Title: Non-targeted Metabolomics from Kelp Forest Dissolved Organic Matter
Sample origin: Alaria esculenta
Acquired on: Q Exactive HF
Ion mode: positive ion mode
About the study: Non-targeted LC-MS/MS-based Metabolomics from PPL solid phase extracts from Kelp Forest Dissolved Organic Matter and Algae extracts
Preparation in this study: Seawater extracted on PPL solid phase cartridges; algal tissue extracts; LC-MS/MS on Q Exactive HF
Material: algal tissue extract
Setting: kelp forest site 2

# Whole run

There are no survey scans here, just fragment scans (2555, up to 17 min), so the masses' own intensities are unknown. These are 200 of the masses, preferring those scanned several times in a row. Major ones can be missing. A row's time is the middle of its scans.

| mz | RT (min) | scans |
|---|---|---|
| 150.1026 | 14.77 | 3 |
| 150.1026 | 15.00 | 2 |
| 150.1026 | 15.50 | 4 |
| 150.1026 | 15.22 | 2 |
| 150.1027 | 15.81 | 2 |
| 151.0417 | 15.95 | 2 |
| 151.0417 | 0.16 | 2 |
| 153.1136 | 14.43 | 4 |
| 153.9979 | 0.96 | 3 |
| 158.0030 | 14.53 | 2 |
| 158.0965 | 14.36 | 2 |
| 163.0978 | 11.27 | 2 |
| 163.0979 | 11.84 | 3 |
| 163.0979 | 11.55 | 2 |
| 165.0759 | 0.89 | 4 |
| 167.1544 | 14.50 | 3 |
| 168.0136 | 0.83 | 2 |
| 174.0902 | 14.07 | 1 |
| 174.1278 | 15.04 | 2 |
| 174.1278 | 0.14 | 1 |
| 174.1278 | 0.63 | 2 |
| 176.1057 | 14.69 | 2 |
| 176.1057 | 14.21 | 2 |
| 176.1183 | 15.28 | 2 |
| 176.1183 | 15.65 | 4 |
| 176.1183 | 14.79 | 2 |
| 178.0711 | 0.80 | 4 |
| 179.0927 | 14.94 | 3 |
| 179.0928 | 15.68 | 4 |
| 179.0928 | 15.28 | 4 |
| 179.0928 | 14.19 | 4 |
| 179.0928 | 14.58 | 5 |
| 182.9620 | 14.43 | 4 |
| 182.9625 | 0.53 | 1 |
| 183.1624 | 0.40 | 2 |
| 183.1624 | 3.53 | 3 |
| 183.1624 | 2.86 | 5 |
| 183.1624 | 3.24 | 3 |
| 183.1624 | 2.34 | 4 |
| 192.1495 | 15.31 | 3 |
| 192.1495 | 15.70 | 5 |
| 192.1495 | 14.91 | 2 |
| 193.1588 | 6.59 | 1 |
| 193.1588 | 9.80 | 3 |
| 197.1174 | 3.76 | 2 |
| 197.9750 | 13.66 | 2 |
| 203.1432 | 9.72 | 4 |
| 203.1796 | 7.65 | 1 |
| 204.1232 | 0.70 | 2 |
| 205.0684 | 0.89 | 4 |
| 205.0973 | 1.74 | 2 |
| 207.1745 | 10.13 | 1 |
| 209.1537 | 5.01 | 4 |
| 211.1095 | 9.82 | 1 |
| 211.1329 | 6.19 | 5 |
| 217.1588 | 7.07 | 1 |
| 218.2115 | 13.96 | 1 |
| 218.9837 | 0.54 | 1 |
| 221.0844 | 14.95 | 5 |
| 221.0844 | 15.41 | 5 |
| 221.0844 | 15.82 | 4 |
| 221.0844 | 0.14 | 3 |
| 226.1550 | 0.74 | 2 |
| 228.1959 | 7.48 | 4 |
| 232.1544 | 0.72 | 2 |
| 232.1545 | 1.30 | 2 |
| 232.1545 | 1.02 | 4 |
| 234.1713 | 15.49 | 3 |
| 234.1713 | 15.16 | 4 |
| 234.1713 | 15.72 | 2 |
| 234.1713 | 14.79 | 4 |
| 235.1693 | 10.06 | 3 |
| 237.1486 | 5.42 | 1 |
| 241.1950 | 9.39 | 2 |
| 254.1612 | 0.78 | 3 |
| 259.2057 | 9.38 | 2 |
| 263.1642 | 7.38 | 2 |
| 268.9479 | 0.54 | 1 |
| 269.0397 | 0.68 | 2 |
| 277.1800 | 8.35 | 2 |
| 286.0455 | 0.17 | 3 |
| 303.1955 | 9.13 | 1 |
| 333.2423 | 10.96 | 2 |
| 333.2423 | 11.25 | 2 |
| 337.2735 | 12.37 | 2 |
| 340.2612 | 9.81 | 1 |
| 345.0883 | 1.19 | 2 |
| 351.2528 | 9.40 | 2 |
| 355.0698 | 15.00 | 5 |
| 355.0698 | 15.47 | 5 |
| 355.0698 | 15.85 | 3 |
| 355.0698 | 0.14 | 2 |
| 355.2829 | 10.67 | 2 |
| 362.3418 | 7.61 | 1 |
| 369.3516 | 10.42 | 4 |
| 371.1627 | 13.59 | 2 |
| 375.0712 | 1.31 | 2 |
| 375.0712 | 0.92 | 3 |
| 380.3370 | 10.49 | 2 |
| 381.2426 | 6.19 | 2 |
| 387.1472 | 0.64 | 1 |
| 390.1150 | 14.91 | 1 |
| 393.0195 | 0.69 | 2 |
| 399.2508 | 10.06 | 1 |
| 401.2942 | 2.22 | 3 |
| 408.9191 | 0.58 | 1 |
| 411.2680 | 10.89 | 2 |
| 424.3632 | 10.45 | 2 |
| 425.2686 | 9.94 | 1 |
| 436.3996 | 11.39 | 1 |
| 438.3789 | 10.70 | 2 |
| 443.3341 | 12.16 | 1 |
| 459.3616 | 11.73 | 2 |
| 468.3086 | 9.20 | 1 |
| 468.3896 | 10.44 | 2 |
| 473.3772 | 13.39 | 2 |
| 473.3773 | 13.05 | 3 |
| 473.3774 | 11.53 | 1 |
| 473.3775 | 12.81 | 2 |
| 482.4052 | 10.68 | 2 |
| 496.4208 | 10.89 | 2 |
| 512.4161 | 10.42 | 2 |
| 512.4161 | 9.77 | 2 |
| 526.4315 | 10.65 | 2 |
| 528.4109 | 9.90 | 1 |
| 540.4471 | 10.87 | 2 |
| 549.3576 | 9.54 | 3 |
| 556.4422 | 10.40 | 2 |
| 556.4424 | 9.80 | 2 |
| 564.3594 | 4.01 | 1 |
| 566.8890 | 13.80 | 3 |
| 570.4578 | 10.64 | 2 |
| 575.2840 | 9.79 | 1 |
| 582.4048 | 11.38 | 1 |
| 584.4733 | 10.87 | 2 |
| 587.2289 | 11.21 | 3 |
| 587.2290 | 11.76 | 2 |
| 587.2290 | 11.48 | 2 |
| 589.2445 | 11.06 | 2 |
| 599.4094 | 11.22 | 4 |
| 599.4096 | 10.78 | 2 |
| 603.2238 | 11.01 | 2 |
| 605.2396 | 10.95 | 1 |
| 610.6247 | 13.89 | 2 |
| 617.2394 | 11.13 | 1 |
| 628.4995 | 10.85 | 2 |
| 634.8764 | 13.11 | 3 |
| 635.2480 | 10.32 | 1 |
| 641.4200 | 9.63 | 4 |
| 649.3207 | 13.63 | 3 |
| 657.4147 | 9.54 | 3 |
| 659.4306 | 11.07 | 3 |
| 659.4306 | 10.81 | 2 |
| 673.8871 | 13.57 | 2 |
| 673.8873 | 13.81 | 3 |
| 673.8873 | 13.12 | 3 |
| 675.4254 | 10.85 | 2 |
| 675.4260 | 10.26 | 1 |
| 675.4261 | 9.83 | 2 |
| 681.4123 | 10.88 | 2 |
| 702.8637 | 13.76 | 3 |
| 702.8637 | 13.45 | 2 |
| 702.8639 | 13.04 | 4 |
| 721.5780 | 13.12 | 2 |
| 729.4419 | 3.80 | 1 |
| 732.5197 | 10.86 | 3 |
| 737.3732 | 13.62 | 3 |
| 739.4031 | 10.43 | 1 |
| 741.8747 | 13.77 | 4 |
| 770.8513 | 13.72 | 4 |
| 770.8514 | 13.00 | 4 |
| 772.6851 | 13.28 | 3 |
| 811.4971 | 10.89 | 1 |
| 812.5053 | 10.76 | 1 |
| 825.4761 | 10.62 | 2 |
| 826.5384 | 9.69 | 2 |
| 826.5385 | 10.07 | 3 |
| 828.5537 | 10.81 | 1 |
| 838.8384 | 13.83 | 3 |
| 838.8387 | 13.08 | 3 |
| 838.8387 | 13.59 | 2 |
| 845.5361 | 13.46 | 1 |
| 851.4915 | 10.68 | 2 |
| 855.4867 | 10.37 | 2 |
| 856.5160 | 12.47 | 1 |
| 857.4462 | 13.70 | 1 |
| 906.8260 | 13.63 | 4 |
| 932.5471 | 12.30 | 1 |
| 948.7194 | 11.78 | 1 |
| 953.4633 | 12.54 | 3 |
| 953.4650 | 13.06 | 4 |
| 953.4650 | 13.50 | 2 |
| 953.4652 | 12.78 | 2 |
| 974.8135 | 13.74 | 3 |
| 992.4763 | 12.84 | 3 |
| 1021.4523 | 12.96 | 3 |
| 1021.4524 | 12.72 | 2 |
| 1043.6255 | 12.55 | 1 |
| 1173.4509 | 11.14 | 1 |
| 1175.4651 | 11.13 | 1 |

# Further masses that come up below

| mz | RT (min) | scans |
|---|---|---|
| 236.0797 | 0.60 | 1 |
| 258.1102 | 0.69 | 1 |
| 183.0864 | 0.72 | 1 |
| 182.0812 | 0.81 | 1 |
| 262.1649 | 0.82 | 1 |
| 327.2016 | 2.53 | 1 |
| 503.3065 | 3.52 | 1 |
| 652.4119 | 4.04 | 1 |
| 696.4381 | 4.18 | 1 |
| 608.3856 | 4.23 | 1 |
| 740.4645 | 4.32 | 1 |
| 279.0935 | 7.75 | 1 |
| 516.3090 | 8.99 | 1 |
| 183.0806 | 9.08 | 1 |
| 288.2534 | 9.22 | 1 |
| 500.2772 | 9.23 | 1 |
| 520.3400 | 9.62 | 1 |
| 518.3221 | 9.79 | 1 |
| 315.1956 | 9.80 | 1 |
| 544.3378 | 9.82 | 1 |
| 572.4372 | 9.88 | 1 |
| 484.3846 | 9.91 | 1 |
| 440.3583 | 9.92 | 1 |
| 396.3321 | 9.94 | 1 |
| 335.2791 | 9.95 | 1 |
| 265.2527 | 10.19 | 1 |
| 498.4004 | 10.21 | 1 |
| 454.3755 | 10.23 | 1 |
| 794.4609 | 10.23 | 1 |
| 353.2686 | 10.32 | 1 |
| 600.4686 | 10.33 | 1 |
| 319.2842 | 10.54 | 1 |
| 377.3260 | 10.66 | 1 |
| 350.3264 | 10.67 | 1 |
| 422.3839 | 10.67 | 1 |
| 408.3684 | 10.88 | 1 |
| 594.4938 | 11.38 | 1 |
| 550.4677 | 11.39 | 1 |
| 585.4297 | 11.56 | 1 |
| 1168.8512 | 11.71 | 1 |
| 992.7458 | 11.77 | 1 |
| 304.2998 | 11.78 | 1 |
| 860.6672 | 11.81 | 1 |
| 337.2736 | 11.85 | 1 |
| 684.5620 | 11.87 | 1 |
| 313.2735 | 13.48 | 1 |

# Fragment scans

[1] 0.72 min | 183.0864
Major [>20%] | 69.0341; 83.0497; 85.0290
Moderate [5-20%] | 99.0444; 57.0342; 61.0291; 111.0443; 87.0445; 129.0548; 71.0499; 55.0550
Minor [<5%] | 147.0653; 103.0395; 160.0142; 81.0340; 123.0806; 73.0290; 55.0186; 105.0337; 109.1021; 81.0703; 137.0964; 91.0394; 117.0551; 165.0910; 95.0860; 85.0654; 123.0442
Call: C6H14O6, [M+H]+: Mannitol or an isomer (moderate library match). OCC(O)C(O)C(O)C(O)CO. Belongs to Organooxygen compounds.
Fragment ions:
- m/z 147.0653 C6H11O4+ (loss of 2 H2O)
- m/z 129.0548 C6H9O3+ (loss of 3 H2O)
- m/z 117.0551 C5H9O3+
- m/z 111.0443 C6H7O2+
- m/z 103.0395 C4H7O3+
- m/z 99.0444 C5H7O2+
- m/z 91.0394 C3H7O3+ (loss of C3H8O3)
- m/z 87.0445 C4H7O2+
- m/z 85.0290 C4H5O2+
- m/z 83.0497 C5H7O+
- m/z 81.0340 C5H5O+
- m/z 73.0290 C3H5O2+
- m/z 71.0499 C4H7O+
- m/z 69.0341 C4H5O+
- m/z 61.0291 C2H5O2+
- m/z 57.0342 C3H5O+
- m/z 55.0550 C4H7+
- m/z 55.0186 C3H3O+

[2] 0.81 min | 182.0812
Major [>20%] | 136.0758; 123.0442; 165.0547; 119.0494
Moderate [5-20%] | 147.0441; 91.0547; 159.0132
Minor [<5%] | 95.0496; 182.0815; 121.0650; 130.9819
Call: Neutral formula C9H11NO3 ([M+H]+); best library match Tyrosine, SMILES NC(Cc1ccc(O)cc1)C(=O)O.
Fragment ions:
- m/z 182.0815 precursor
- m/z 165.0547 C9H9O3+ (loss of NH3)
- m/z 147.0441 C9H7O2+ (loss of H2O + NH3)
- m/z 136.0758 C8H10NO+ (loss of CH2O2)
- m/z 123.0442 C7H7O2+ (loss of C2H5NO)
- m/z 119.0494 C8H7O+ (loss of CH5NO2)
- m/z 95.0496 C6H7O+ (loss of C3H5NO2)
- m/z 91.0547 C7H7+ (loss of C2H5NO3)

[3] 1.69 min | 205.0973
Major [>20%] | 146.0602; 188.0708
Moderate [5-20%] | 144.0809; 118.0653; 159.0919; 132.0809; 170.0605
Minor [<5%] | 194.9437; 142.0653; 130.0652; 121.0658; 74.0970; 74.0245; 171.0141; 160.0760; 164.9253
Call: Putatively Tryptophan (C11H12N2O2, [M+H]+): NC(Cc1c[nH]c2ccccc12)C(=O)O The isomer O=C(O)CNCc1c[nH]c2ccccc12 fits about as well.
Fragment ions:
- m/z 188.0708 C11H10NO2+ (loss of NH3)
- m/z 170.0605 C11H8NO+ (loss of H2O + NH3)
- m/z 160.0760 C10H10NO+ (loss of CH3NO)
- m/z 159.0919 C10H11N2+ (loss of CH2O2)
- m/z 146.0602 C9H8NO+ (loss of C2H5NO)
- m/z 144.0809 C10H10N+ (loss of CH3NO2)
- m/z 142.0653 C10H8N+ (loss of CH5NO2)
- m/z 132.0809 C9H10N+ (loss of C2H3NO2)
- m/z 130.0652 C9H8N+ (loss of C2H5NO2)
- m/z 118.0653 C8H8N+ (loss of C3H5NO2)
- m/z 74.0245 C2H4NO2+

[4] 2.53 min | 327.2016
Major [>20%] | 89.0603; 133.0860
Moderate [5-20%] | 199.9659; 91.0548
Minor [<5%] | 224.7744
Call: C14H30O8, seen as [M+H]+; assigned to heptaethylene glycol, OCCOCCOCCOCCOCCOCCOCCO. Likely class: Organooxygen compounds.
Fragment ions:
- m/z 133.0860 C6H13O3+
- m/z 91.0548 C7H7+
- m/z 89.0603 C4H9O2+
Ranked candidates for C14H30O8 [M+H]+:
- heptaethylene glycol, OCCOCCOCCOCCOCCOCCOCCO, p=0.97
- none of these, p=0.03

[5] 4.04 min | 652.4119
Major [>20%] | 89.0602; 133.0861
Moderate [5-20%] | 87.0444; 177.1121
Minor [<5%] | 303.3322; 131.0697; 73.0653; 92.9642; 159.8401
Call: C28H58O15, [M+NH4]+: HO-PEG14-OH or an isomer (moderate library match). C(O)COCCOCCOCCOCCOCCOCCOCCOCCOCCOCCOCCOCCOCCO.
Fragment ions:
- m/z 177.1121 C8H17O4+
- m/z 133.0861 C6H13O3+
- m/z 131.0697 C6H11O3+
- m/z 89.0602 C4H9O2+
- m/z 87.0444 C4H7O2+
- m/z 73.0653 C4H9O+

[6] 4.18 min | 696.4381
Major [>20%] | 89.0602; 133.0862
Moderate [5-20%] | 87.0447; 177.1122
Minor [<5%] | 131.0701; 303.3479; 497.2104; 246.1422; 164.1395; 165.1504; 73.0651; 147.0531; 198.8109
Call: [M+NH4]+ of C30H62O16, probably HO-PEG15-OH, OCCOCCOCCOCCOCCOCCOCCOCCOCCOCCOCCOCCOCCOCCOCCO.
Fragment ions:
- m/z 177.1122 C8H17O4+
- m/z 133.0862 C6H13O3+
- m/z 89.0602 C4H9O2+
- m/z 87.0447 C4H7O2+
Ranked candidates for C30H62O16 [M+NH4]+:
- HO-PEG15-OH, OCCOCCOCCOCCOCCOCCOCCOCCOCCOCCOCCOCCOCCOCCOCCO, p=0.89
- none of these, p=0.11

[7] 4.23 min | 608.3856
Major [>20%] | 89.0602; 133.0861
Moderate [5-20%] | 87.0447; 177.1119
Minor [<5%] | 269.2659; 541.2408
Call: C26H54O14, seen as [M+NH4]+; assigned to HO-PEG13-OH, OCCOCCOCCOCCOCCOCCOCCOCCOCCOCCOCCOCCOCCO. Likely class: Organooxygen compounds.
Fragment ions:
- m/z 177.1119 C8H17O4+
- m/z 133.0861 C6H13O3+
- m/z 89.0602 C4H9O2+
- m/z 87.0447 C4H7O2+
Ranked candidates for C26H54O14 [M+NH4]+:
- HO-PEG13-OH, OCCOCCOCCOCCOCCOCCOCCOCCOCCOCCOCCOCCOCCO, p=0.97
- none of these, p=0.03

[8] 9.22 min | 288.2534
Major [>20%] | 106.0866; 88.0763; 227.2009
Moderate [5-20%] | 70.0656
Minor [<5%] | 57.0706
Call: Lauryl diethanolamide, CCCCCCCCCCCC(=O)N(CCO)CCO or a close isomer (C16H33NO3, [M+H]+). Likely class: Fatty Acyls.
Fragment ions:
- m/z 227.2009 C14H27O2+ (loss of C2H7NO)
- m/z 106.0866 C4H12NO2+
- m/z 88.0763 C4H10NO+
- m/z 70.0656 C4H8N+
- m/z 57.0706 C4H9+
Ranked candidates for C16H33NO3 [M+H]+:
- Lauryl diethanolamide, CCCCCCCCCCCC(=O)N(CCO)CCO, p=0.16
- none of these, p=0.84

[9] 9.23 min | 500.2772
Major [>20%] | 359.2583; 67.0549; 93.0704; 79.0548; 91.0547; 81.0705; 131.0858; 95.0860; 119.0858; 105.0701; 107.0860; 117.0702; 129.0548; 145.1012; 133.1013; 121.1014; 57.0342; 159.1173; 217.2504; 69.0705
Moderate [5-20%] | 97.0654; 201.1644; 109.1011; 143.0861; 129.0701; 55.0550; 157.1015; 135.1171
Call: [M+H]+ of LPE 20:5, C25H42NO7P (rule-based lipid annotation).
Fragment ions:
- m/z 359.2583 C23H35O3+
- m/z 201.1644 C15H21+
- m/z 159.1173 C12H15+
- m/z 157.1015 C12H13+
- m/z 145.1012 C11H13+
- m/z 143.0861 C11H11+
- m/z 135.1171 C10H15+
- m/z 133.1013 C10H13+
- m/z 131.0858 C10H11+
- m/z 129.0701 C10H9+
- m/z 129.0548 C6H9O3+
- m/z 121.1014 C9H13+
- m/z 119.0858 C9H11+
- m/z 117.0702 C9H9+
- m/z 109.1011 C8H13+
- m/z 107.0860 C8H11+
- m/z 105.0701 C8H9+
- m/z 97.0654 C6H9O+
- m/z 95.0860 C7H11+
- m/z 93.0704 C7H9+
- m/z 91.0547 C7H7+
- m/z 81.0705 C6H9+
- m/z 79.0548 C6H7+
- m/z 69.0705 C5H9+
- m/z 67.0549 C5H7+
- m/z 57.0342 C3H5O+
- m/z 55.0550 C4H7+

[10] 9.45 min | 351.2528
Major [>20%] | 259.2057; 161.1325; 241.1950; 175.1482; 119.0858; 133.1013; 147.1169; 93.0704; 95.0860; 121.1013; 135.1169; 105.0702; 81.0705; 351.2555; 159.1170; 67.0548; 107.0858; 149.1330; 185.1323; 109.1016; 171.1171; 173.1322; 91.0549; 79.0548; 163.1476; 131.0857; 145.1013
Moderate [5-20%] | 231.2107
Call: Likely the lipid MG 18:4 (C21H34O4, [M+H]+).
Fragment ions:
- m/z 351.2555 precursor
- m/z 259.2057 C18H27O+ (loss of C3H8O3)
- m/z 241.1950 C18H25+
- m/z 231.2107 C17H27+
- m/z 185.1323 C14H17+
- m/z 175.1482 C13H19+
- m/z 173.1322 C13H17+
- m/z 171.1171 C13H15+
- m/z 161.1325 C12H17+
- m/z 159.1170 C12H15+
- m/z 149.1330 C11H17+
- m/z 147.1169 C11H15+
- m/z 145.1013 C11H13+
- m/z 135.1169 C10H15+
- m/z 133.1013 C10H13+
- m/z 131.0857 C10H11+
- m/z 121.1013 C9H13+
- m/z 119.0858 C9H11+
- m/z 109.1016 C8H13+
- m/z 107.0858 C8H11+
- m/z 105.0702 C8H9+
- m/z 95.0860 C7H11+
- m/z 93.0704 C7H9+
- m/z 91.0549 C7H7+
- m/z 81.0705 C6H9+
- m/z 79.0548 C6H7+
- m/z 67.0548 C5H7+

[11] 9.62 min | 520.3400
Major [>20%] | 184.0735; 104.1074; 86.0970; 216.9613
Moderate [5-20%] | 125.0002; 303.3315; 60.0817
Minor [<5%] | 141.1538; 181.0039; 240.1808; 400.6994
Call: [M+H]+ of LPC 18:2, C26H50NO7P (rule-based lipid annotation).
Fragment ions:
- m/z 184.0735 C5H15NO4P+
- m/z 125.0002 C2H6O4P+
- m/z 104.1074 C5H14NO+
- m/z 86.0970 C5H12N+
- m/z 60.0817 C3H10N+

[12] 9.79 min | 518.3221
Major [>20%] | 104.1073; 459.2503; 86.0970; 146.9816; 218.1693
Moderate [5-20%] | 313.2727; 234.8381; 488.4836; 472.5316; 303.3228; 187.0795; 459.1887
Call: [M+Na]+ of LPC 16:0, C24H50NO7P; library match, given at the level the spectrum supports. Class: lysophosphatidylcholine.
Fragment ions:
- m/z 459.2503 C21H41NaO7P+ (loss of C3H9N)
- m/z 146.9816 C2H5NaO4P+
- m/z 104.1073 C5H14NO+
- m/z 86.0970 C5H12N+

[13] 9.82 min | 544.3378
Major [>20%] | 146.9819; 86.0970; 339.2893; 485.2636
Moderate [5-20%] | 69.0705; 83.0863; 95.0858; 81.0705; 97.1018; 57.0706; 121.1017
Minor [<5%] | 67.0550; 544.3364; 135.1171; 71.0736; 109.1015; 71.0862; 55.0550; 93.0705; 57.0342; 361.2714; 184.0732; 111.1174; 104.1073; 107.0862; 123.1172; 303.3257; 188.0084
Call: [M+Na]+ of LPC 18:1, C26H52NO7P.
Fragment ions:
- m/z 544.3364 precursor
- m/z 146.9819 C2H5NaO4P+
- m/z 135.1171 C10H15+
- m/z 121.1017 C9H13+
- m/z 97.1018 C7H13+
- m/z 95.0858 C7H11+
- m/z 86.0970 C5H12N+
- m/z 83.0863 C6H11+
- m/z 81.0705 C6H9+
- m/z 69.0705 C5H9+
- m/z 67.0550 C5H7+
- m/z 57.0706 C4H9+

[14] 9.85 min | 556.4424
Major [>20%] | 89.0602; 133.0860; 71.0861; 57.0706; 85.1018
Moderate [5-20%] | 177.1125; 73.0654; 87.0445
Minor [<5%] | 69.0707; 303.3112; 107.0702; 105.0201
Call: Likely Octaethylene glycol monododecyl ether, CCCCCCCCCCCCOCCOCCOCCOCCOCCOCCOCCOCCO or a close isomer (C28H58O9, [M+NH4]+). Likely class: Organooxygen compounds.
Fragment ions:
- m/z 177.1125 C8H17O4+
- m/z 133.0860 C6H13O3+
- m/z 89.0602 C4H9O2+
- m/z 87.0445 C4H7O2+
- m/z 85.1018 C6H13+
- m/z 73.0654 C4H9O+
- m/z 71.0861 C5H11+
- m/z 57.0706 C4H9+

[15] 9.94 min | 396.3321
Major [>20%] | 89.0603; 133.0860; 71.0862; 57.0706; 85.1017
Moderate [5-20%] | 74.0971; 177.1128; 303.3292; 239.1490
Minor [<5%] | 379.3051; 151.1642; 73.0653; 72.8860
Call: Tentatively 2-[2-[2-[2-(2-decoxyethoxy)ethoxy]ethoxy]ethoxy]ethanol, CCCCCCCCCCOCCOCCOCCOCCOCCO or a related isomer (C20H42O6, [M+NH4]+). Likely class: Organooxygen compounds.
Fragment ions:
- m/z 239.1490 C10H23O6+
- m/z 177.1128 C8H17O4+
- m/z 133.0860 C6H13O3+
- m/z 89.0603 C4H9O2+
- m/z 85.1017 C6H13+
- m/z 73.0653 C4H9O+
- m/z 71.0862 C5H11+
- m/z 57.0706 C4H9+

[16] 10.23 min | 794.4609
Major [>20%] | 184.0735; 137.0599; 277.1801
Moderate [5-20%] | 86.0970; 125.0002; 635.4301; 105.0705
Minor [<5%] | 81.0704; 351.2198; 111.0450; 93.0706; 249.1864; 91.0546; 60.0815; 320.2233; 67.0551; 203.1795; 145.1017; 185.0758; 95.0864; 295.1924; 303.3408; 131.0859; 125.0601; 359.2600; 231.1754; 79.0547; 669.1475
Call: Tentatively the lipid PS 36:7;O (C42H68NO11P, [M+H]+).
Fragment ions:
- m/z 635.4301 C33H64O9P+
- m/z 277.1801 C17H25O3+
- m/z 184.0735 C5H15NO4P+
- m/z 137.0599 C8H9O2+
- m/z 125.0002 C2H6O4P+
- m/z 111.0450 C6H7O2+
- m/z 105.0705 C8H9+
- m/z 86.0970 C5H12N+
- m/z 81.0704 C6H9+

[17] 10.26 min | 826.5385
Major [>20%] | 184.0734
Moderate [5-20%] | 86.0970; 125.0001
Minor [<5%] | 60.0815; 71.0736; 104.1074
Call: Lipid: PC 40:10 (C48H76NO8P, [M+H]+).
Fragment ions:
- m/z 184.0734 C5H15NO4P+
- m/z 125.0001 C2H6O4P+
- m/z 86.0970 C5H12N+
- m/z 60.0815 C3H10N+

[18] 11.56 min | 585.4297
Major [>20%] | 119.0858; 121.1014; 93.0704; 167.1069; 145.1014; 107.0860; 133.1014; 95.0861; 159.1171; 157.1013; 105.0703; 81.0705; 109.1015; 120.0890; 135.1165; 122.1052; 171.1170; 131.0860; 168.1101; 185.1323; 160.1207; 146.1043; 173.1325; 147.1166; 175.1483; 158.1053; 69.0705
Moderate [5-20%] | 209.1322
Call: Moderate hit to Antheraxanthin, CC1(C)CC(O)CC(C)=C1C=CC(C)=CC=CC(C)=CC=CC=C(C)C=CC=C(C)C=CC12OC1(C)CC(O)CC2(C)C; C40H56O3 as [M+H]+. The formula is firmer than the structure. Compound class: Lipids and lipid-like molecules > Prenol lipids.
Fragment ions:
- m/z 209.1322 C16H17+
- m/z 185.1323 C14H17+
- m/z 175.1483 C13H19+
- m/z 173.1325 C13H17+
- m/z 171.1170 C13H15+
- m/z 159.1171 C12H15+
- m/z 157.1013 C12H13+
- m/z 147.1166 C11H15+
- m/z 145.1014 C11H13+
- m/z 135.1165 C10H15+
- m/z 133.1014 C10H13+
- m/z 131.0860 C10H11+
- m/z 121.1014 C9H13+
- m/z 119.0858 C9H11+
- m/z 109.1015 C8H13+
- m/z 107.0860 C8H11+
- m/z 105.0703 C8H9+
- m/z 95.0861 C7H11+
- m/z 93.0704 C7H9+

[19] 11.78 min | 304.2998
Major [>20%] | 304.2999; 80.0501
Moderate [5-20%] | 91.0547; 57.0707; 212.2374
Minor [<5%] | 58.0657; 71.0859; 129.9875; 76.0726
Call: Likely Benzododecinium, CCCCCCCCCCCC[N+](C)(C)Cc1ccccc1 or a close isomer (C21H38N, [M]+).
Fragment ions:
- m/z 304.2999 precursor
- m/z 212.2374 C14H30N+ (loss of C7H8)
- m/z 91.0547 C7H7+
- m/z 80.0501 C5H6N+
- m/z 71.0859 C5H11+
- m/z 58.0657 C3H8N+
- m/z 57.0707 C4H9+

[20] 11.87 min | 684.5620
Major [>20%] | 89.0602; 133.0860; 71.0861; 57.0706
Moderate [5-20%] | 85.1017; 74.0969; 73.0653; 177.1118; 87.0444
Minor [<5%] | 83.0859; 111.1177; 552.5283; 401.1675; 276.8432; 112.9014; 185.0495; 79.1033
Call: Tentatively CCCCCCCCCCCCCCCCCCOCCOCCOCCOCCOCCOCCOCCOCCOCCO or a related isomer (C36H74O10, [M+NH4]+).
Fragment ions:
- m/z 111.1177 C8H15+
- m/z 87.0444 C4H7O2+
- m/z 85.1017 C6H13+
- m/z 83.0859 C6H11+
- m/z 73.0653 C4H9O+
- m/z 71.0861 C5H11+
- m/z 57.0706 C4H9+

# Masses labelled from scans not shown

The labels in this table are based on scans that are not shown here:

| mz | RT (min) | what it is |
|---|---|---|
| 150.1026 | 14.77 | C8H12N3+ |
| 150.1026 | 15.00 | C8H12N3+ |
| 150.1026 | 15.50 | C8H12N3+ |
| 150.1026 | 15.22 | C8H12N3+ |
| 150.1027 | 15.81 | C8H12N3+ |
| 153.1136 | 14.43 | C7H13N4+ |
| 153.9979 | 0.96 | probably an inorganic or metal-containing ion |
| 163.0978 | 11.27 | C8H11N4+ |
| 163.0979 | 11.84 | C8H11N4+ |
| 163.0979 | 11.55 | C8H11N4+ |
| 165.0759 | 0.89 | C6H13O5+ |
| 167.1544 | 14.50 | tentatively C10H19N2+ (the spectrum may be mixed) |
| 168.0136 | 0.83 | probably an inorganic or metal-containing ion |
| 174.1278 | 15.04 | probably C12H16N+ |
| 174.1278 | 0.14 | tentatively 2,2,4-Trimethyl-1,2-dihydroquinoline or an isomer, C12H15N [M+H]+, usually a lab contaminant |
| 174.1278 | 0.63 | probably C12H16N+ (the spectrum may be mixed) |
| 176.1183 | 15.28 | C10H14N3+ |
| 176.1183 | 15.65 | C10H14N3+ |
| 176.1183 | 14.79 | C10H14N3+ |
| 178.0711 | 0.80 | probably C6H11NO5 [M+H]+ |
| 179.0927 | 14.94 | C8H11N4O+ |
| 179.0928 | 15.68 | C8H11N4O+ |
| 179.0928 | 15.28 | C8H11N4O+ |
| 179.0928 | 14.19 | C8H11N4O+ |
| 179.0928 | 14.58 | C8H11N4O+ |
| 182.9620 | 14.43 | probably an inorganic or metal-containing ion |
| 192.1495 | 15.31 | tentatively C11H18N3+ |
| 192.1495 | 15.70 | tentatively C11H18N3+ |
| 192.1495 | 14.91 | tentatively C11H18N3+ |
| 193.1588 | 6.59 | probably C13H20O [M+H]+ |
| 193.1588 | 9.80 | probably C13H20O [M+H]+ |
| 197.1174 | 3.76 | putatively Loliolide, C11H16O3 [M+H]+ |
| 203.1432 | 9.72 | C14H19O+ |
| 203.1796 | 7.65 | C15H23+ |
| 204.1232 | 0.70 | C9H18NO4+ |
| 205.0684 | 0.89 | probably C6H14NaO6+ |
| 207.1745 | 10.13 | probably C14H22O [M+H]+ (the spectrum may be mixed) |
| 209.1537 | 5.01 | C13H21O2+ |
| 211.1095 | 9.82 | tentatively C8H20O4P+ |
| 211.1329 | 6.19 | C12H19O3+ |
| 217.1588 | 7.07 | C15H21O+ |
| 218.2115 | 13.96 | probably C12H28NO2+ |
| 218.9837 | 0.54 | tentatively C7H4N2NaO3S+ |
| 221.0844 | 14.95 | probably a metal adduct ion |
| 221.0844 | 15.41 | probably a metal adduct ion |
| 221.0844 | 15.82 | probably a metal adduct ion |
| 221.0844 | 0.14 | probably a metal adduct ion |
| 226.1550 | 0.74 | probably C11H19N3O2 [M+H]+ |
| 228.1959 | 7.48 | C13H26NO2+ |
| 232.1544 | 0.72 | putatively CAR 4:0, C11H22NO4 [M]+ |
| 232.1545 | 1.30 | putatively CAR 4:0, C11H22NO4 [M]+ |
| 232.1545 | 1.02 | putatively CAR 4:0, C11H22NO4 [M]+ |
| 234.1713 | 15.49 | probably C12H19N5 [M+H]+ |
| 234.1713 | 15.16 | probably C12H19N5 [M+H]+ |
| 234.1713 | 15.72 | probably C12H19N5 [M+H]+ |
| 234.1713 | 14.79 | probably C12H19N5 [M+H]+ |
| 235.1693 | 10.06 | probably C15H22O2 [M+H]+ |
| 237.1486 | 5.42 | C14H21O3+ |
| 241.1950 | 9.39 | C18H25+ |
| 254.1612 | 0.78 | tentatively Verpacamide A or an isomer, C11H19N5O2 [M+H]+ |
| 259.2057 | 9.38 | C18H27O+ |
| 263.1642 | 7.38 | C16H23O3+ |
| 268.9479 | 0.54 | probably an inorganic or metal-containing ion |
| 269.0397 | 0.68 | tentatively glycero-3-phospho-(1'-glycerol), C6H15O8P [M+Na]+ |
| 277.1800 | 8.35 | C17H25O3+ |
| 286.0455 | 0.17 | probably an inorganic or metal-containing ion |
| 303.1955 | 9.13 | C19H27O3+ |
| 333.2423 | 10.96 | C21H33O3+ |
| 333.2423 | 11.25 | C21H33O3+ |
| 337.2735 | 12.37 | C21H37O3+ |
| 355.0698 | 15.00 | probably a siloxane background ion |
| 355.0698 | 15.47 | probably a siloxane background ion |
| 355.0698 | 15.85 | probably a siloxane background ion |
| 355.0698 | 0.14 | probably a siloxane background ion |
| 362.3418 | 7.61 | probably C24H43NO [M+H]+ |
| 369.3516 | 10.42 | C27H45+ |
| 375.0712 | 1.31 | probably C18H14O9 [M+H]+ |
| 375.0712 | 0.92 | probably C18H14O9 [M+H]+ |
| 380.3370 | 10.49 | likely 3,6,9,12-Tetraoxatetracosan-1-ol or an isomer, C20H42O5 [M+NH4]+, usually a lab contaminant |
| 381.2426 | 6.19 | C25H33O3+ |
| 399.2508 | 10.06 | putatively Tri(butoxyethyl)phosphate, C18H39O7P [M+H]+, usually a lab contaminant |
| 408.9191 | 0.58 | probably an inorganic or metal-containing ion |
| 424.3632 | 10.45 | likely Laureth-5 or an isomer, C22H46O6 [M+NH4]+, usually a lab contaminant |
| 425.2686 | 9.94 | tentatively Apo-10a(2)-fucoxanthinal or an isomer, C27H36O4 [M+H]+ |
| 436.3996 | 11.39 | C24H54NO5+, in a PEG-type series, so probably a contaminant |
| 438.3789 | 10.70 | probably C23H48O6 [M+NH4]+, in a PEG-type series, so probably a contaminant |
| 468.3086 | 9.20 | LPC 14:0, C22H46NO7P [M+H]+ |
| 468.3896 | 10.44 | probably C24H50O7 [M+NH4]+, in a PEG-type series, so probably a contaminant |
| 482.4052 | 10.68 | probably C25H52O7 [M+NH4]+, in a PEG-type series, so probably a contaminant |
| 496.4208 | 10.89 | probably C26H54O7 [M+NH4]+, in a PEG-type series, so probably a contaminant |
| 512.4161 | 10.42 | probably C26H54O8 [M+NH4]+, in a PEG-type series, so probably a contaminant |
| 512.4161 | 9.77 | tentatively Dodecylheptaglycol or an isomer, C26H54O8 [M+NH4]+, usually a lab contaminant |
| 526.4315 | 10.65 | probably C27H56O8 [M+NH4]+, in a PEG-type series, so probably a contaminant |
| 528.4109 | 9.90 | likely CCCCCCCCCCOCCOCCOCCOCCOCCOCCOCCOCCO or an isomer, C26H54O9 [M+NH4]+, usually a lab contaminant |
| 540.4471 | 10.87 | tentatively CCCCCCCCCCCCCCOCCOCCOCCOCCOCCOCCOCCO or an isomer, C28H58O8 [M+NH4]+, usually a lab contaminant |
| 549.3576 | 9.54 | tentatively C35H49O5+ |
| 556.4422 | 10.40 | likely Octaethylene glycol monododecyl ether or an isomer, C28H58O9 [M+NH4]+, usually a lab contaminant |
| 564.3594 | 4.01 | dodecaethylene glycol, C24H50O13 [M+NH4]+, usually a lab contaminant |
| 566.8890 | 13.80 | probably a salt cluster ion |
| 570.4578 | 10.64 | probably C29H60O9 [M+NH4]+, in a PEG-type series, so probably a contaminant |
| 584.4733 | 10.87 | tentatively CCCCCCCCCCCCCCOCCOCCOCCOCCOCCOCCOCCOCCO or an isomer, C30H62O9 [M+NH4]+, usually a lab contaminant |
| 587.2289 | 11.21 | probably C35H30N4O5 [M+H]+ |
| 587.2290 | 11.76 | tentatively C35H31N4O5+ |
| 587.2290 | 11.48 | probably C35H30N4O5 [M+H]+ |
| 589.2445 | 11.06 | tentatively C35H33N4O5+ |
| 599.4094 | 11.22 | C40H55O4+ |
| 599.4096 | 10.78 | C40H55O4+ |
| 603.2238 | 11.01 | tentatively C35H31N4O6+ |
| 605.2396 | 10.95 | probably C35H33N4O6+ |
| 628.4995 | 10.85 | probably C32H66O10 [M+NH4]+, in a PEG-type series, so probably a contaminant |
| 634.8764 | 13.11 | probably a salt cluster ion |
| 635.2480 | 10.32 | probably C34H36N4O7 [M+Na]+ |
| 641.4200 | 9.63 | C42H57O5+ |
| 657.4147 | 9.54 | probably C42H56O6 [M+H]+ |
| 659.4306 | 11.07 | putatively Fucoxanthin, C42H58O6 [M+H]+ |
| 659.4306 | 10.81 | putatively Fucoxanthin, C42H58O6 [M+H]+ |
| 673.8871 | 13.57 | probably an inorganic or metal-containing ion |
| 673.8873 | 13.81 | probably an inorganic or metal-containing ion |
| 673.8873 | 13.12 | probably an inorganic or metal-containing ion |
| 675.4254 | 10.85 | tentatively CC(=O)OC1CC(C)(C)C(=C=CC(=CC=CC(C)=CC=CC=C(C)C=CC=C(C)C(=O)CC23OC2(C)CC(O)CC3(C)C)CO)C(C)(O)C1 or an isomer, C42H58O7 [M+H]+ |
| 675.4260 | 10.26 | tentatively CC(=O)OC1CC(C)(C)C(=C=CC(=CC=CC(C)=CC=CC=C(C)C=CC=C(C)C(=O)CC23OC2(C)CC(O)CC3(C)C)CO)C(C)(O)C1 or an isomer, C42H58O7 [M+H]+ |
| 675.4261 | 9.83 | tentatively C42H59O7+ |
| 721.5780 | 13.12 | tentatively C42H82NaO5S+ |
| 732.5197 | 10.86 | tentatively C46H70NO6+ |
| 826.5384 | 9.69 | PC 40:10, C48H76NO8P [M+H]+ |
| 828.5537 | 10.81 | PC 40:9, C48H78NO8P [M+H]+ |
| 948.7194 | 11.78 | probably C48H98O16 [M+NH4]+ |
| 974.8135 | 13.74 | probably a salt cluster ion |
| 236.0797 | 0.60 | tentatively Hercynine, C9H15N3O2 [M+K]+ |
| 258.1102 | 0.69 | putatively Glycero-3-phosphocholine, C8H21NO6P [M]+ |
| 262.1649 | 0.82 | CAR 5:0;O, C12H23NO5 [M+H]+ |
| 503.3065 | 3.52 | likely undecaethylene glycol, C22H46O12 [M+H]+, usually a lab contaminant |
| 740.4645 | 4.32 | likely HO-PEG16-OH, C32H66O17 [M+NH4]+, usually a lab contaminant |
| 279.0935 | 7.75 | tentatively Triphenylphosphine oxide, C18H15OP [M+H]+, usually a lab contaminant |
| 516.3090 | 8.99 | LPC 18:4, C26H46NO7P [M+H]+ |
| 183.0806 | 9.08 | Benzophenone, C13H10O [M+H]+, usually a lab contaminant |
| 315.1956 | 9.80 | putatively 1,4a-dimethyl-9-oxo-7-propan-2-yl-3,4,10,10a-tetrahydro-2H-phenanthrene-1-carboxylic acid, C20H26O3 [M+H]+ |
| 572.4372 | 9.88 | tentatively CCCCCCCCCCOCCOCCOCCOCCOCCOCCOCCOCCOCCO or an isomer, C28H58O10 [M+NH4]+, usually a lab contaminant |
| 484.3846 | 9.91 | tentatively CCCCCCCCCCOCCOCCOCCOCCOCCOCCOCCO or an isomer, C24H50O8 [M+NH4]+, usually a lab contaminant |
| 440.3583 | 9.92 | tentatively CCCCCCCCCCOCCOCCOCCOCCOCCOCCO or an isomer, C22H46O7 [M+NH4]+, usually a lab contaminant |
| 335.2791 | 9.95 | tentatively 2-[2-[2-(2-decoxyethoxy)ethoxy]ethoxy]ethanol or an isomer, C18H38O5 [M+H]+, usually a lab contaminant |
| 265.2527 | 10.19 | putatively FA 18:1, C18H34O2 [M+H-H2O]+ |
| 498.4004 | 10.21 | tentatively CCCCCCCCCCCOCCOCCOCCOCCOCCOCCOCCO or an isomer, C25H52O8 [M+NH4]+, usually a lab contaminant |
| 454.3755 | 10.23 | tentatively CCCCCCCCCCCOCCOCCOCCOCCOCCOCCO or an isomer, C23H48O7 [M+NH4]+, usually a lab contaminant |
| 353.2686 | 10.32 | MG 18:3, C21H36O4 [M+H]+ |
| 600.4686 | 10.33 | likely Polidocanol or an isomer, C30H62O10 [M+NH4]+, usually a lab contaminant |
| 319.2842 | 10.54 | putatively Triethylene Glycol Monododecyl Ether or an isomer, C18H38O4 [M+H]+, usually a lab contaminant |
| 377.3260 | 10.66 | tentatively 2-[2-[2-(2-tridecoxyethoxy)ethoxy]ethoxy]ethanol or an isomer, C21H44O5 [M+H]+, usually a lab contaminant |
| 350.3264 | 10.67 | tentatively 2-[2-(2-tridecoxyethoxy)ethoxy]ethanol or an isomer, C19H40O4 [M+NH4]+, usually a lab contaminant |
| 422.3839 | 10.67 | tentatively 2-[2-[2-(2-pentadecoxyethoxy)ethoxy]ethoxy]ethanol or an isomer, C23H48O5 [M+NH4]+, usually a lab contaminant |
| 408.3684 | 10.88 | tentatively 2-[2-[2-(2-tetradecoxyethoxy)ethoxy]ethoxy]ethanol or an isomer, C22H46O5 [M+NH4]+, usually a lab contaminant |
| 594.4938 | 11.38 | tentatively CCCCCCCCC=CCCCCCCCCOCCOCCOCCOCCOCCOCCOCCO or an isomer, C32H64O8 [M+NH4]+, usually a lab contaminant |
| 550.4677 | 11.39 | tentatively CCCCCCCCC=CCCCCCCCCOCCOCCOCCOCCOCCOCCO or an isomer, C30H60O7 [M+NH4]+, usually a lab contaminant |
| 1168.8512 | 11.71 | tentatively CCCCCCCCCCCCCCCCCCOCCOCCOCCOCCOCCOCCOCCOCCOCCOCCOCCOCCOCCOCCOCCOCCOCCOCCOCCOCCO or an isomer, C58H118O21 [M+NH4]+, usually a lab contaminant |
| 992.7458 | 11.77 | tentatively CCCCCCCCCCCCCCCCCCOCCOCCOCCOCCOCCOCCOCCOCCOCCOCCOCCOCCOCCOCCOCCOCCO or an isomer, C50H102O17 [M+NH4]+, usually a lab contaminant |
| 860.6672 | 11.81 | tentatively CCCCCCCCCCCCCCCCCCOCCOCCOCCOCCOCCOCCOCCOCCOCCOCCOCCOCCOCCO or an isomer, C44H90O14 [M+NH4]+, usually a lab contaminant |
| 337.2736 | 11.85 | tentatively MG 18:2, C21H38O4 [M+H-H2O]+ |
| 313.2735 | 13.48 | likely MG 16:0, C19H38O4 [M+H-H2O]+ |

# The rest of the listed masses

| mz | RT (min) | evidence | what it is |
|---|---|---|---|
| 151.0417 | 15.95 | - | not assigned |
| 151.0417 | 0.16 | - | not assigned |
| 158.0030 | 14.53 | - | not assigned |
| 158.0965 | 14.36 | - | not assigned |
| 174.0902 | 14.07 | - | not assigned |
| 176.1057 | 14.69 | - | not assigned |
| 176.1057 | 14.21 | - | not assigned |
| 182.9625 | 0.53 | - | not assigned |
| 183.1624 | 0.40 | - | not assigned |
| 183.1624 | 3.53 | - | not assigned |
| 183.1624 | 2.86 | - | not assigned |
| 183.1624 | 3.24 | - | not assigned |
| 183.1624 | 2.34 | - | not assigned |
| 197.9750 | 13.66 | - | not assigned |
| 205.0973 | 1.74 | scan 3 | putatively Tryptophan or an isomer, C11H12N2O2 [M+H]+ |
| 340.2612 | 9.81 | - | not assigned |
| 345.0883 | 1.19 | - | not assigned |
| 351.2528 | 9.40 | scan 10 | likely MG 18:4, C21H34O4 [M+H]+ |
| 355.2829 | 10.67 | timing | probably [M+Na]+ of the molecule that gives 350.3264 (tentatively 2-[2-(2-tridecoxyethoxy)ethoxy]ethanol or an isomer), usually a lab contaminant |
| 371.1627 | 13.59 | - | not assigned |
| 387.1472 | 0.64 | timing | probably [2M+Na]+ of the molecule that gives 183.0864 (tentatively Mannitol or an isomer) |
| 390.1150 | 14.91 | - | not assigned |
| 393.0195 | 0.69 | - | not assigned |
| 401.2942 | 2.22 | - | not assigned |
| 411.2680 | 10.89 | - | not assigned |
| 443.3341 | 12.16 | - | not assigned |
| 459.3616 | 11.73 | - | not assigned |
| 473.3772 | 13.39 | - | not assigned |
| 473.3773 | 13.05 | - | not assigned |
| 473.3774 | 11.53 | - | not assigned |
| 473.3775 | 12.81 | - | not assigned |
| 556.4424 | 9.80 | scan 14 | likely Octaethylene glycol monododecyl ether or an isomer, C28H58O9 [M+NH4]+, usually a lab contaminant |
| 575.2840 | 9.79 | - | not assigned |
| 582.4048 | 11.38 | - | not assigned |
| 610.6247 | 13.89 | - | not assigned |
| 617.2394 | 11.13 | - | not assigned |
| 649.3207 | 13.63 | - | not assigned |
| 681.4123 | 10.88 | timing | probably [M+Na]+ of the molecule that gives 659.4306 (putatively Fucoxanthin) |
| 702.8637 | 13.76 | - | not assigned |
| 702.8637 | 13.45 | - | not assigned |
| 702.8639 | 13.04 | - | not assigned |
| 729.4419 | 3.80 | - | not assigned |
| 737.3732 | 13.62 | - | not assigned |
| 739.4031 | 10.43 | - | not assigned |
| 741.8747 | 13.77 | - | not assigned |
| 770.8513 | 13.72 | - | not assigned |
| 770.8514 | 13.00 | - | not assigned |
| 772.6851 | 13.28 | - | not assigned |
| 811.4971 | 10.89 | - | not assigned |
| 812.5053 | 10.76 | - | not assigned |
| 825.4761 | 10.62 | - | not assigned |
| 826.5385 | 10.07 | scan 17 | PC 40:10, C48H76NO8P [M+H]+ |
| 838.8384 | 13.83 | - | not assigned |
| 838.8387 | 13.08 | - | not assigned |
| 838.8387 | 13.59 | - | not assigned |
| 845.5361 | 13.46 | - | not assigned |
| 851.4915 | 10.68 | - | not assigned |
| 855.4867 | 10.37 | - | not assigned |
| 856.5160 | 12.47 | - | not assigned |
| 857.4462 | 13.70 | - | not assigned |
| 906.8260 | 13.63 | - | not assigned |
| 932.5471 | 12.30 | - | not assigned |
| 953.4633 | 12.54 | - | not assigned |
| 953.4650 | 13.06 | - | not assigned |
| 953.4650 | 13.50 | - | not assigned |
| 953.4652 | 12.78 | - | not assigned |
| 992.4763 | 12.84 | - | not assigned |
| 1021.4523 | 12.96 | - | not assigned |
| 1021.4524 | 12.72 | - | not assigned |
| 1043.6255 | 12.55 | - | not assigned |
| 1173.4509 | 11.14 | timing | probably [2M+H]+ of the molecule that gives 587.2289 (C35H30N4O5) |
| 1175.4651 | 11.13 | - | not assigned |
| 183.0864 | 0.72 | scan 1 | tentatively Mannitol or an isomer, C6H14O6 [M+H]+ |
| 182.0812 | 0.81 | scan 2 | putatively Tyrosine, C9H11NO3 [M+H]+ |
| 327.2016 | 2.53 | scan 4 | heptaethylene glycol, C14H30O8 [M+H]+, usually a lab contaminant |
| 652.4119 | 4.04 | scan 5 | tentatively HO-PEG14-OH or an isomer, C28H58O15 [M+NH4]+, usually a lab contaminant |
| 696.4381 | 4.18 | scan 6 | likely HO-PEG15-OH, C30H62O16 [M+NH4]+, usually a lab contaminant |
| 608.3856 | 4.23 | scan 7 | HO-PEG13-OH, C26H54O14 [M+NH4]+, usually a lab contaminant |
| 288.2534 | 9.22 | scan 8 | Lauryl diethanolamide or an isomer, C16H33NO3 [M+H]+, usually a lab contaminant |
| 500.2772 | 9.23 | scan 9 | LPE 20:5, C25H42NO7P [M+H]+ |
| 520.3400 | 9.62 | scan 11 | LPC 18:2, C26H50NO7P [M+H]+ |
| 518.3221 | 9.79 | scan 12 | putatively LPC 16:0, C24H50NO7P [M+Na]+ |
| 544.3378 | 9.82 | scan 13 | LPC 18:1, C26H52NO7P [M+Na]+ |
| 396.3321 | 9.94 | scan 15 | tentatively 2-[2-[2-[2-(2-decoxyethoxy)ethoxy]ethoxy]ethoxy]ethanol or an isomer, C20H42O6 [M+NH4]+, usually a lab contaminant |
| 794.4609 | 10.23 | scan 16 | tentatively PS 36:7;O, C42H68NO11P [M+H]+ |
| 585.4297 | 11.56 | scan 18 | tentatively Antheraxanthin or an isomer, C40H56O3 [M+H]+ |
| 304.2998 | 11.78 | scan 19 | likely Benzododecinium or an isomer, C21H38N [M]+, usually a lab contaminant |
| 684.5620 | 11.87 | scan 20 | tentatively CCCCCCCCCCCCCCCCCCOCCOCCOCCOCCOCCOCCOCCOCCOCCO or an isomer, C36H74O10 [M+NH4]+, usually a lab contaminant |

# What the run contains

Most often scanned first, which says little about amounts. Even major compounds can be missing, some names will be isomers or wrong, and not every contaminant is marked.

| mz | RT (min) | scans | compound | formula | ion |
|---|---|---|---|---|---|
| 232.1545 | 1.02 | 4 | putatively CAR 4:0 | C11H22NO4 | [M]+ |
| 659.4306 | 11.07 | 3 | putatively Fucoxanthin | C42H58O6 | [M+H]+ |
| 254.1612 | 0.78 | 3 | tentatively Verpacamide A or an isomer | C11H19N5O2 | [M+H]+ |
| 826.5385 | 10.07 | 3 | PC 40:10 | C48H76NO8P | [M+H]+ |
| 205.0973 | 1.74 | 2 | putatively Tryptophan or an isomer | C11H12N2O2 | [M+H]+ |
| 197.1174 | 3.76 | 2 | putatively Loliolide | C11H16O3 | [M+H]+ |
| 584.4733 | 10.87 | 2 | tentatively CCCCCCCCCCCCCCOCCOCCOCCOCCOCCOCCOCCOCCO or an isomer, usually a lab contaminant | C30H62O9 | [M+NH4]+ |
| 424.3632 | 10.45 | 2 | likely Laureth-5 or an isomer, usually a lab contaminant | C22H46O6 | [M+NH4]+ |
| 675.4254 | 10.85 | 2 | tentatively CC(=O)OC1CC(C)(C)C(=C=CC(=CC=CC(C)=CC=CC=C(C)C=CC=C(C)C(=O)CC23OC2(C)CC(O)CC3(C)C)CO)C(C)(O)C1 or an isomer | C42H58O7 | [M+H]+ |
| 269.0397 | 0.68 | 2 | tentatively glycero-3-phospho-(1'-glycerol) | C6H15O8P | [M+Na]+ |
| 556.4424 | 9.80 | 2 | likely Octaethylene glycol monododecyl ether or an isomer, usually a lab contaminant | C28H58O9 | [M+NH4]+ |
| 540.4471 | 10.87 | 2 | tentatively CCCCCCCCCCCCCCOCCOCCOCCOCCOCCOCCOCCO or an isomer, usually a lab contaminant | C28H58O8 | [M+NH4]+ |
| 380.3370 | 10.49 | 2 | likely 3,6,9,12-Tetraoxatetracosan-1-ol or an isomer, usually a lab contaminant | C20H42O5 | [M+NH4]+ |
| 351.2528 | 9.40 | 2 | likely MG 18:4 | C21H34O4 | [M+H]+ |
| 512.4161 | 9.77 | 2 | tentatively Dodecylheptaglycol or an isomer, usually a lab contaminant | C26H54O8 | [M+NH4]+ |
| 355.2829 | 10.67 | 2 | tentatively 2-[2-(2-tridecoxyethoxy)ethoxy]ethanol or an isomer, usually a lab contaminant | C19H40O4 | probably [M+Na]+ |
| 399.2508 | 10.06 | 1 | putatively Tri(butoxyethyl)phosphate, usually a lab contaminant | C18H39O7P | [M+H]+ |
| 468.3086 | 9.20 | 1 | LPC 14:0 | C22H46NO7P | [M+H]+ |
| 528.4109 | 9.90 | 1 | likely CCCCCCCCCCOCCOCCOCCOCCOCCOCCOCCOCCO or an isomer, usually a lab contaminant | C26H54O9 | [M+NH4]+ |
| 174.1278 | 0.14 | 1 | tentatively 2,2,4-Trimethyl-1,2-dihydroquinoline or an isomer, usually a lab contaminant | C12H15N | [M+H]+ |
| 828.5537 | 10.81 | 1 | PC 40:9 | C48H78NO8P | [M+H]+ |
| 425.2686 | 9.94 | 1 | tentatively Apo-10a(2)-fucoxanthinal or an isomer | C27H36O4 | [M+H]+ |
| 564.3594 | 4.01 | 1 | dodecaethylene glycol, usually a lab contaminant | C24H50O13 | [M+NH4]+ |
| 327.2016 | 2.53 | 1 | heptaethylene glycol, usually a lab contaminant | C14H30O8 | [M+H]+ |
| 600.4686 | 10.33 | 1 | likely Polidocanol or an isomer, usually a lab contaminant | C30H62O10 | [M+NH4]+ |
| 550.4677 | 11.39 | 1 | tentatively CCCCCCCCC=CCCCCCCCCOCCOCCOCCOCCOCCOCCO or an isomer, usually a lab contaminant | C30H60O7 | [M+NH4]+ |
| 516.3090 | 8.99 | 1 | LPC 18:4 | C26H46NO7P | [M+H]+ |
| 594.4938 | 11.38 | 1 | tentatively CCCCCCCCC=CCCCCCCCCOCCOCCOCCOCCOCCOCCOCCO or an isomer, usually a lab contaminant | C32H64O8 | [M+NH4]+ |
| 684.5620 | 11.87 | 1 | tentatively CCCCCCCCCCCCCCCCCCOCCOCCOCCOCCOCCOCCOCCOCCOCCO or an isomer, usually a lab contaminant | C36H74O10 | [M+NH4]+ |
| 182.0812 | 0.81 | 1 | putatively Tyrosine | C9H11NO3 | [M+H]+ |
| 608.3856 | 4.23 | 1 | HO-PEG13-OH, usually a lab contaminant | C26H54O14 | [M+NH4]+ |
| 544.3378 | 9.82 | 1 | LPC 18:1 | C26H52NO7P | [M+Na]+ |
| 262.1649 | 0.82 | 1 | CAR 5:0;O | C12H23NO5 | [M+H]+ |
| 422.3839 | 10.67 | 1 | tentatively 2-[2-[2-(2-pentadecoxyethoxy)ethoxy]ethoxy]ethanol or an isomer, usually a lab contaminant | C23H48O5 | [M+NH4]+ |
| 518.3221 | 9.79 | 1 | putatively LPC 16:0 | C24H50NO7P | [M+Na]+ |
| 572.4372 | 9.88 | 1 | tentatively CCCCCCCCCCOCCOCCOCCOCCOCCOCCOCCOCCOCCO or an isomer, usually a lab contaminant | C28H58O10 | [M+NH4]+ |
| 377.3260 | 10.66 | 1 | tentatively 2-[2-[2-(2-tridecoxyethoxy)ethoxy]ethoxy]ethanol or an isomer, usually a lab contaminant | C21H44O5 | [M+H]+ |
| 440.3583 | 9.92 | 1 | tentatively CCCCCCCCCCOCCOCCOCCOCCOCCOCCO or an isomer, usually a lab contaminant | C22H46O7 | [M+NH4]+ |
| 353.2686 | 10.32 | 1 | MG 18:3 | C21H36O4 | [M+H]+ |
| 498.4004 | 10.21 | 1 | tentatively CCCCCCCCCCCOCCOCCOCCOCCOCCOCCOCCO or an isomer, usually a lab contaminant | C25H52O8 | [M+NH4]+ |
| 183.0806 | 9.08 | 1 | Benzophenone, usually a lab contaminant | C13H10O | [M+H]+ |
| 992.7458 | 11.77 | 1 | tentatively CCCCCCCCCCCCCCCCCCOCCOCCOCCOCCOCCOCCOCCOCCOCCOCCOCCOCCOCCOCCOCCOCCO or an isomer, usually a lab contaminant | C50H102O17 | [M+NH4]+ |
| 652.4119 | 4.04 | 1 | tentatively HO-PEG14-OH or an isomer, usually a lab contaminant | C28H58O15 | [M+NH4]+ |
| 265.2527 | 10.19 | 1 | putatively FA 18:1 | C18H34O2 | [M+H-H2O]+ |
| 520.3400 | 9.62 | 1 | LPC 18:2 | C26H50NO7P | [M+H]+ |
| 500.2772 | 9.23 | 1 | LPE 20:5 | C25H42NO7P | [M+H]+ |
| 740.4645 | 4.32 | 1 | likely HO-PEG16-OH, usually a lab contaminant | C32H66O17 | [M+NH4]+ |
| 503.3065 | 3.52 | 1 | likely undecaethylene glycol, usually a lab contaminant | C22H46O12 | [M+H]+ |
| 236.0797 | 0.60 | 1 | tentatively Hercynine | C9H15N3O2 | [M+K]+ |
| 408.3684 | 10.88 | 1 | tentatively 2-[2-[2-(2-tetradecoxyethoxy)ethoxy]ethoxy]ethanol or an isomer, usually a lab contaminant | C22H46O5 | [M+NH4]+ |
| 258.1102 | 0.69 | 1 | putatively Glycero-3-phosphocholine | C8H21NO6P | [M]+ |
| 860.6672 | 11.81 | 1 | tentatively CCCCCCCCCCCCCCCCCCOCCOCCOCCOCCOCCOCCOCCOCCOCCOCCOCCOCCOCCO or an isomer, usually a lab contaminant | C44H90O14 | [M+NH4]+ |
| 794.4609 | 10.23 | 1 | tentatively PS 36:7;O | C42H68NO11P | [M+H]+ |
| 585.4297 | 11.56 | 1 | tentatively Antheraxanthin or an isomer | C40H56O3 | [M+H]+ |
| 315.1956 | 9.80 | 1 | putatively 1,4a-dimethyl-9-oxo-7-propan-2-yl-3,4,10,10a-tetrahydro-2H-phenanthrene-1-carboxylic acid | C20H26O3 | [M+H]+ |
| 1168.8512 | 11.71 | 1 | tentatively CCCCCCCCCCCCCCCCCCOCCOCCOCCOCCOCCOCCOCCOCCOCCOCCOCCOCCOCCOCCOCCOCCOCCOCCOCCOCCO or an isomer, usually a lab contaminant | C58H118O21 | [M+NH4]+ |
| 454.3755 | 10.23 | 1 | tentatively CCCCCCCCCCCOCCOCCOCCOCCOCCOCCO or an isomer, usually a lab contaminant | C23H48O7 | [M+NH4]+ |
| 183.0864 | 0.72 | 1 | tentatively Mannitol or an isomer | C6H14O6 | [M+H]+ |
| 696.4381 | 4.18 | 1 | likely HO-PEG15-OH, usually a lab contaminant | C30H62O16 | [M+NH4]+ |
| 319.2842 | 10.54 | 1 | putatively Triethylene Glycol Monododecyl Ether or an isomer, usually a lab contaminant | C18H38O4 | [M+H]+ |
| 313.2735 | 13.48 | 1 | likely MG 16:0 | C19H38O4 | [M+H-H2O]+ |
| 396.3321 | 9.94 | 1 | tentatively 2-[2-[2-[2-(2-decoxyethoxy)ethoxy]ethoxy]ethoxy]ethanol or an isomer, usually a lab contaminant | C20H42O6 | [M+NH4]+ |
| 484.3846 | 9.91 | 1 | tentatively CCCCCCCCCCOCCOCCOCCOCCOCCOCCOCCO or an isomer, usually a lab contaminant | C24H50O8 | [M+NH4]+ |
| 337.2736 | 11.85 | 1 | tentatively MG 18:2 | C21H38O4 | [M+H-H2O]+ |
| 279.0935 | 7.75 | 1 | tentatively Triphenylphosphine oxide, usually a lab contaminant | C18H15OP | [M+H]+ |
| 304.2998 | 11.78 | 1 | likely Benzododecinium or an isomer, usually a lab contaminant | C21H38N | [M]+ |
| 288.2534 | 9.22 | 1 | Lauryl diethanolamide or an isomer, usually a lab contaminant | C16H33NO3 | [M+H]+ |
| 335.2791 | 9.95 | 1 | tentatively 2-[2-[2-(2-decoxyethoxy)ethoxy]ethoxy]ethanol or an isomer, usually a lab contaminant | C18H38O5 | [M+H]+ |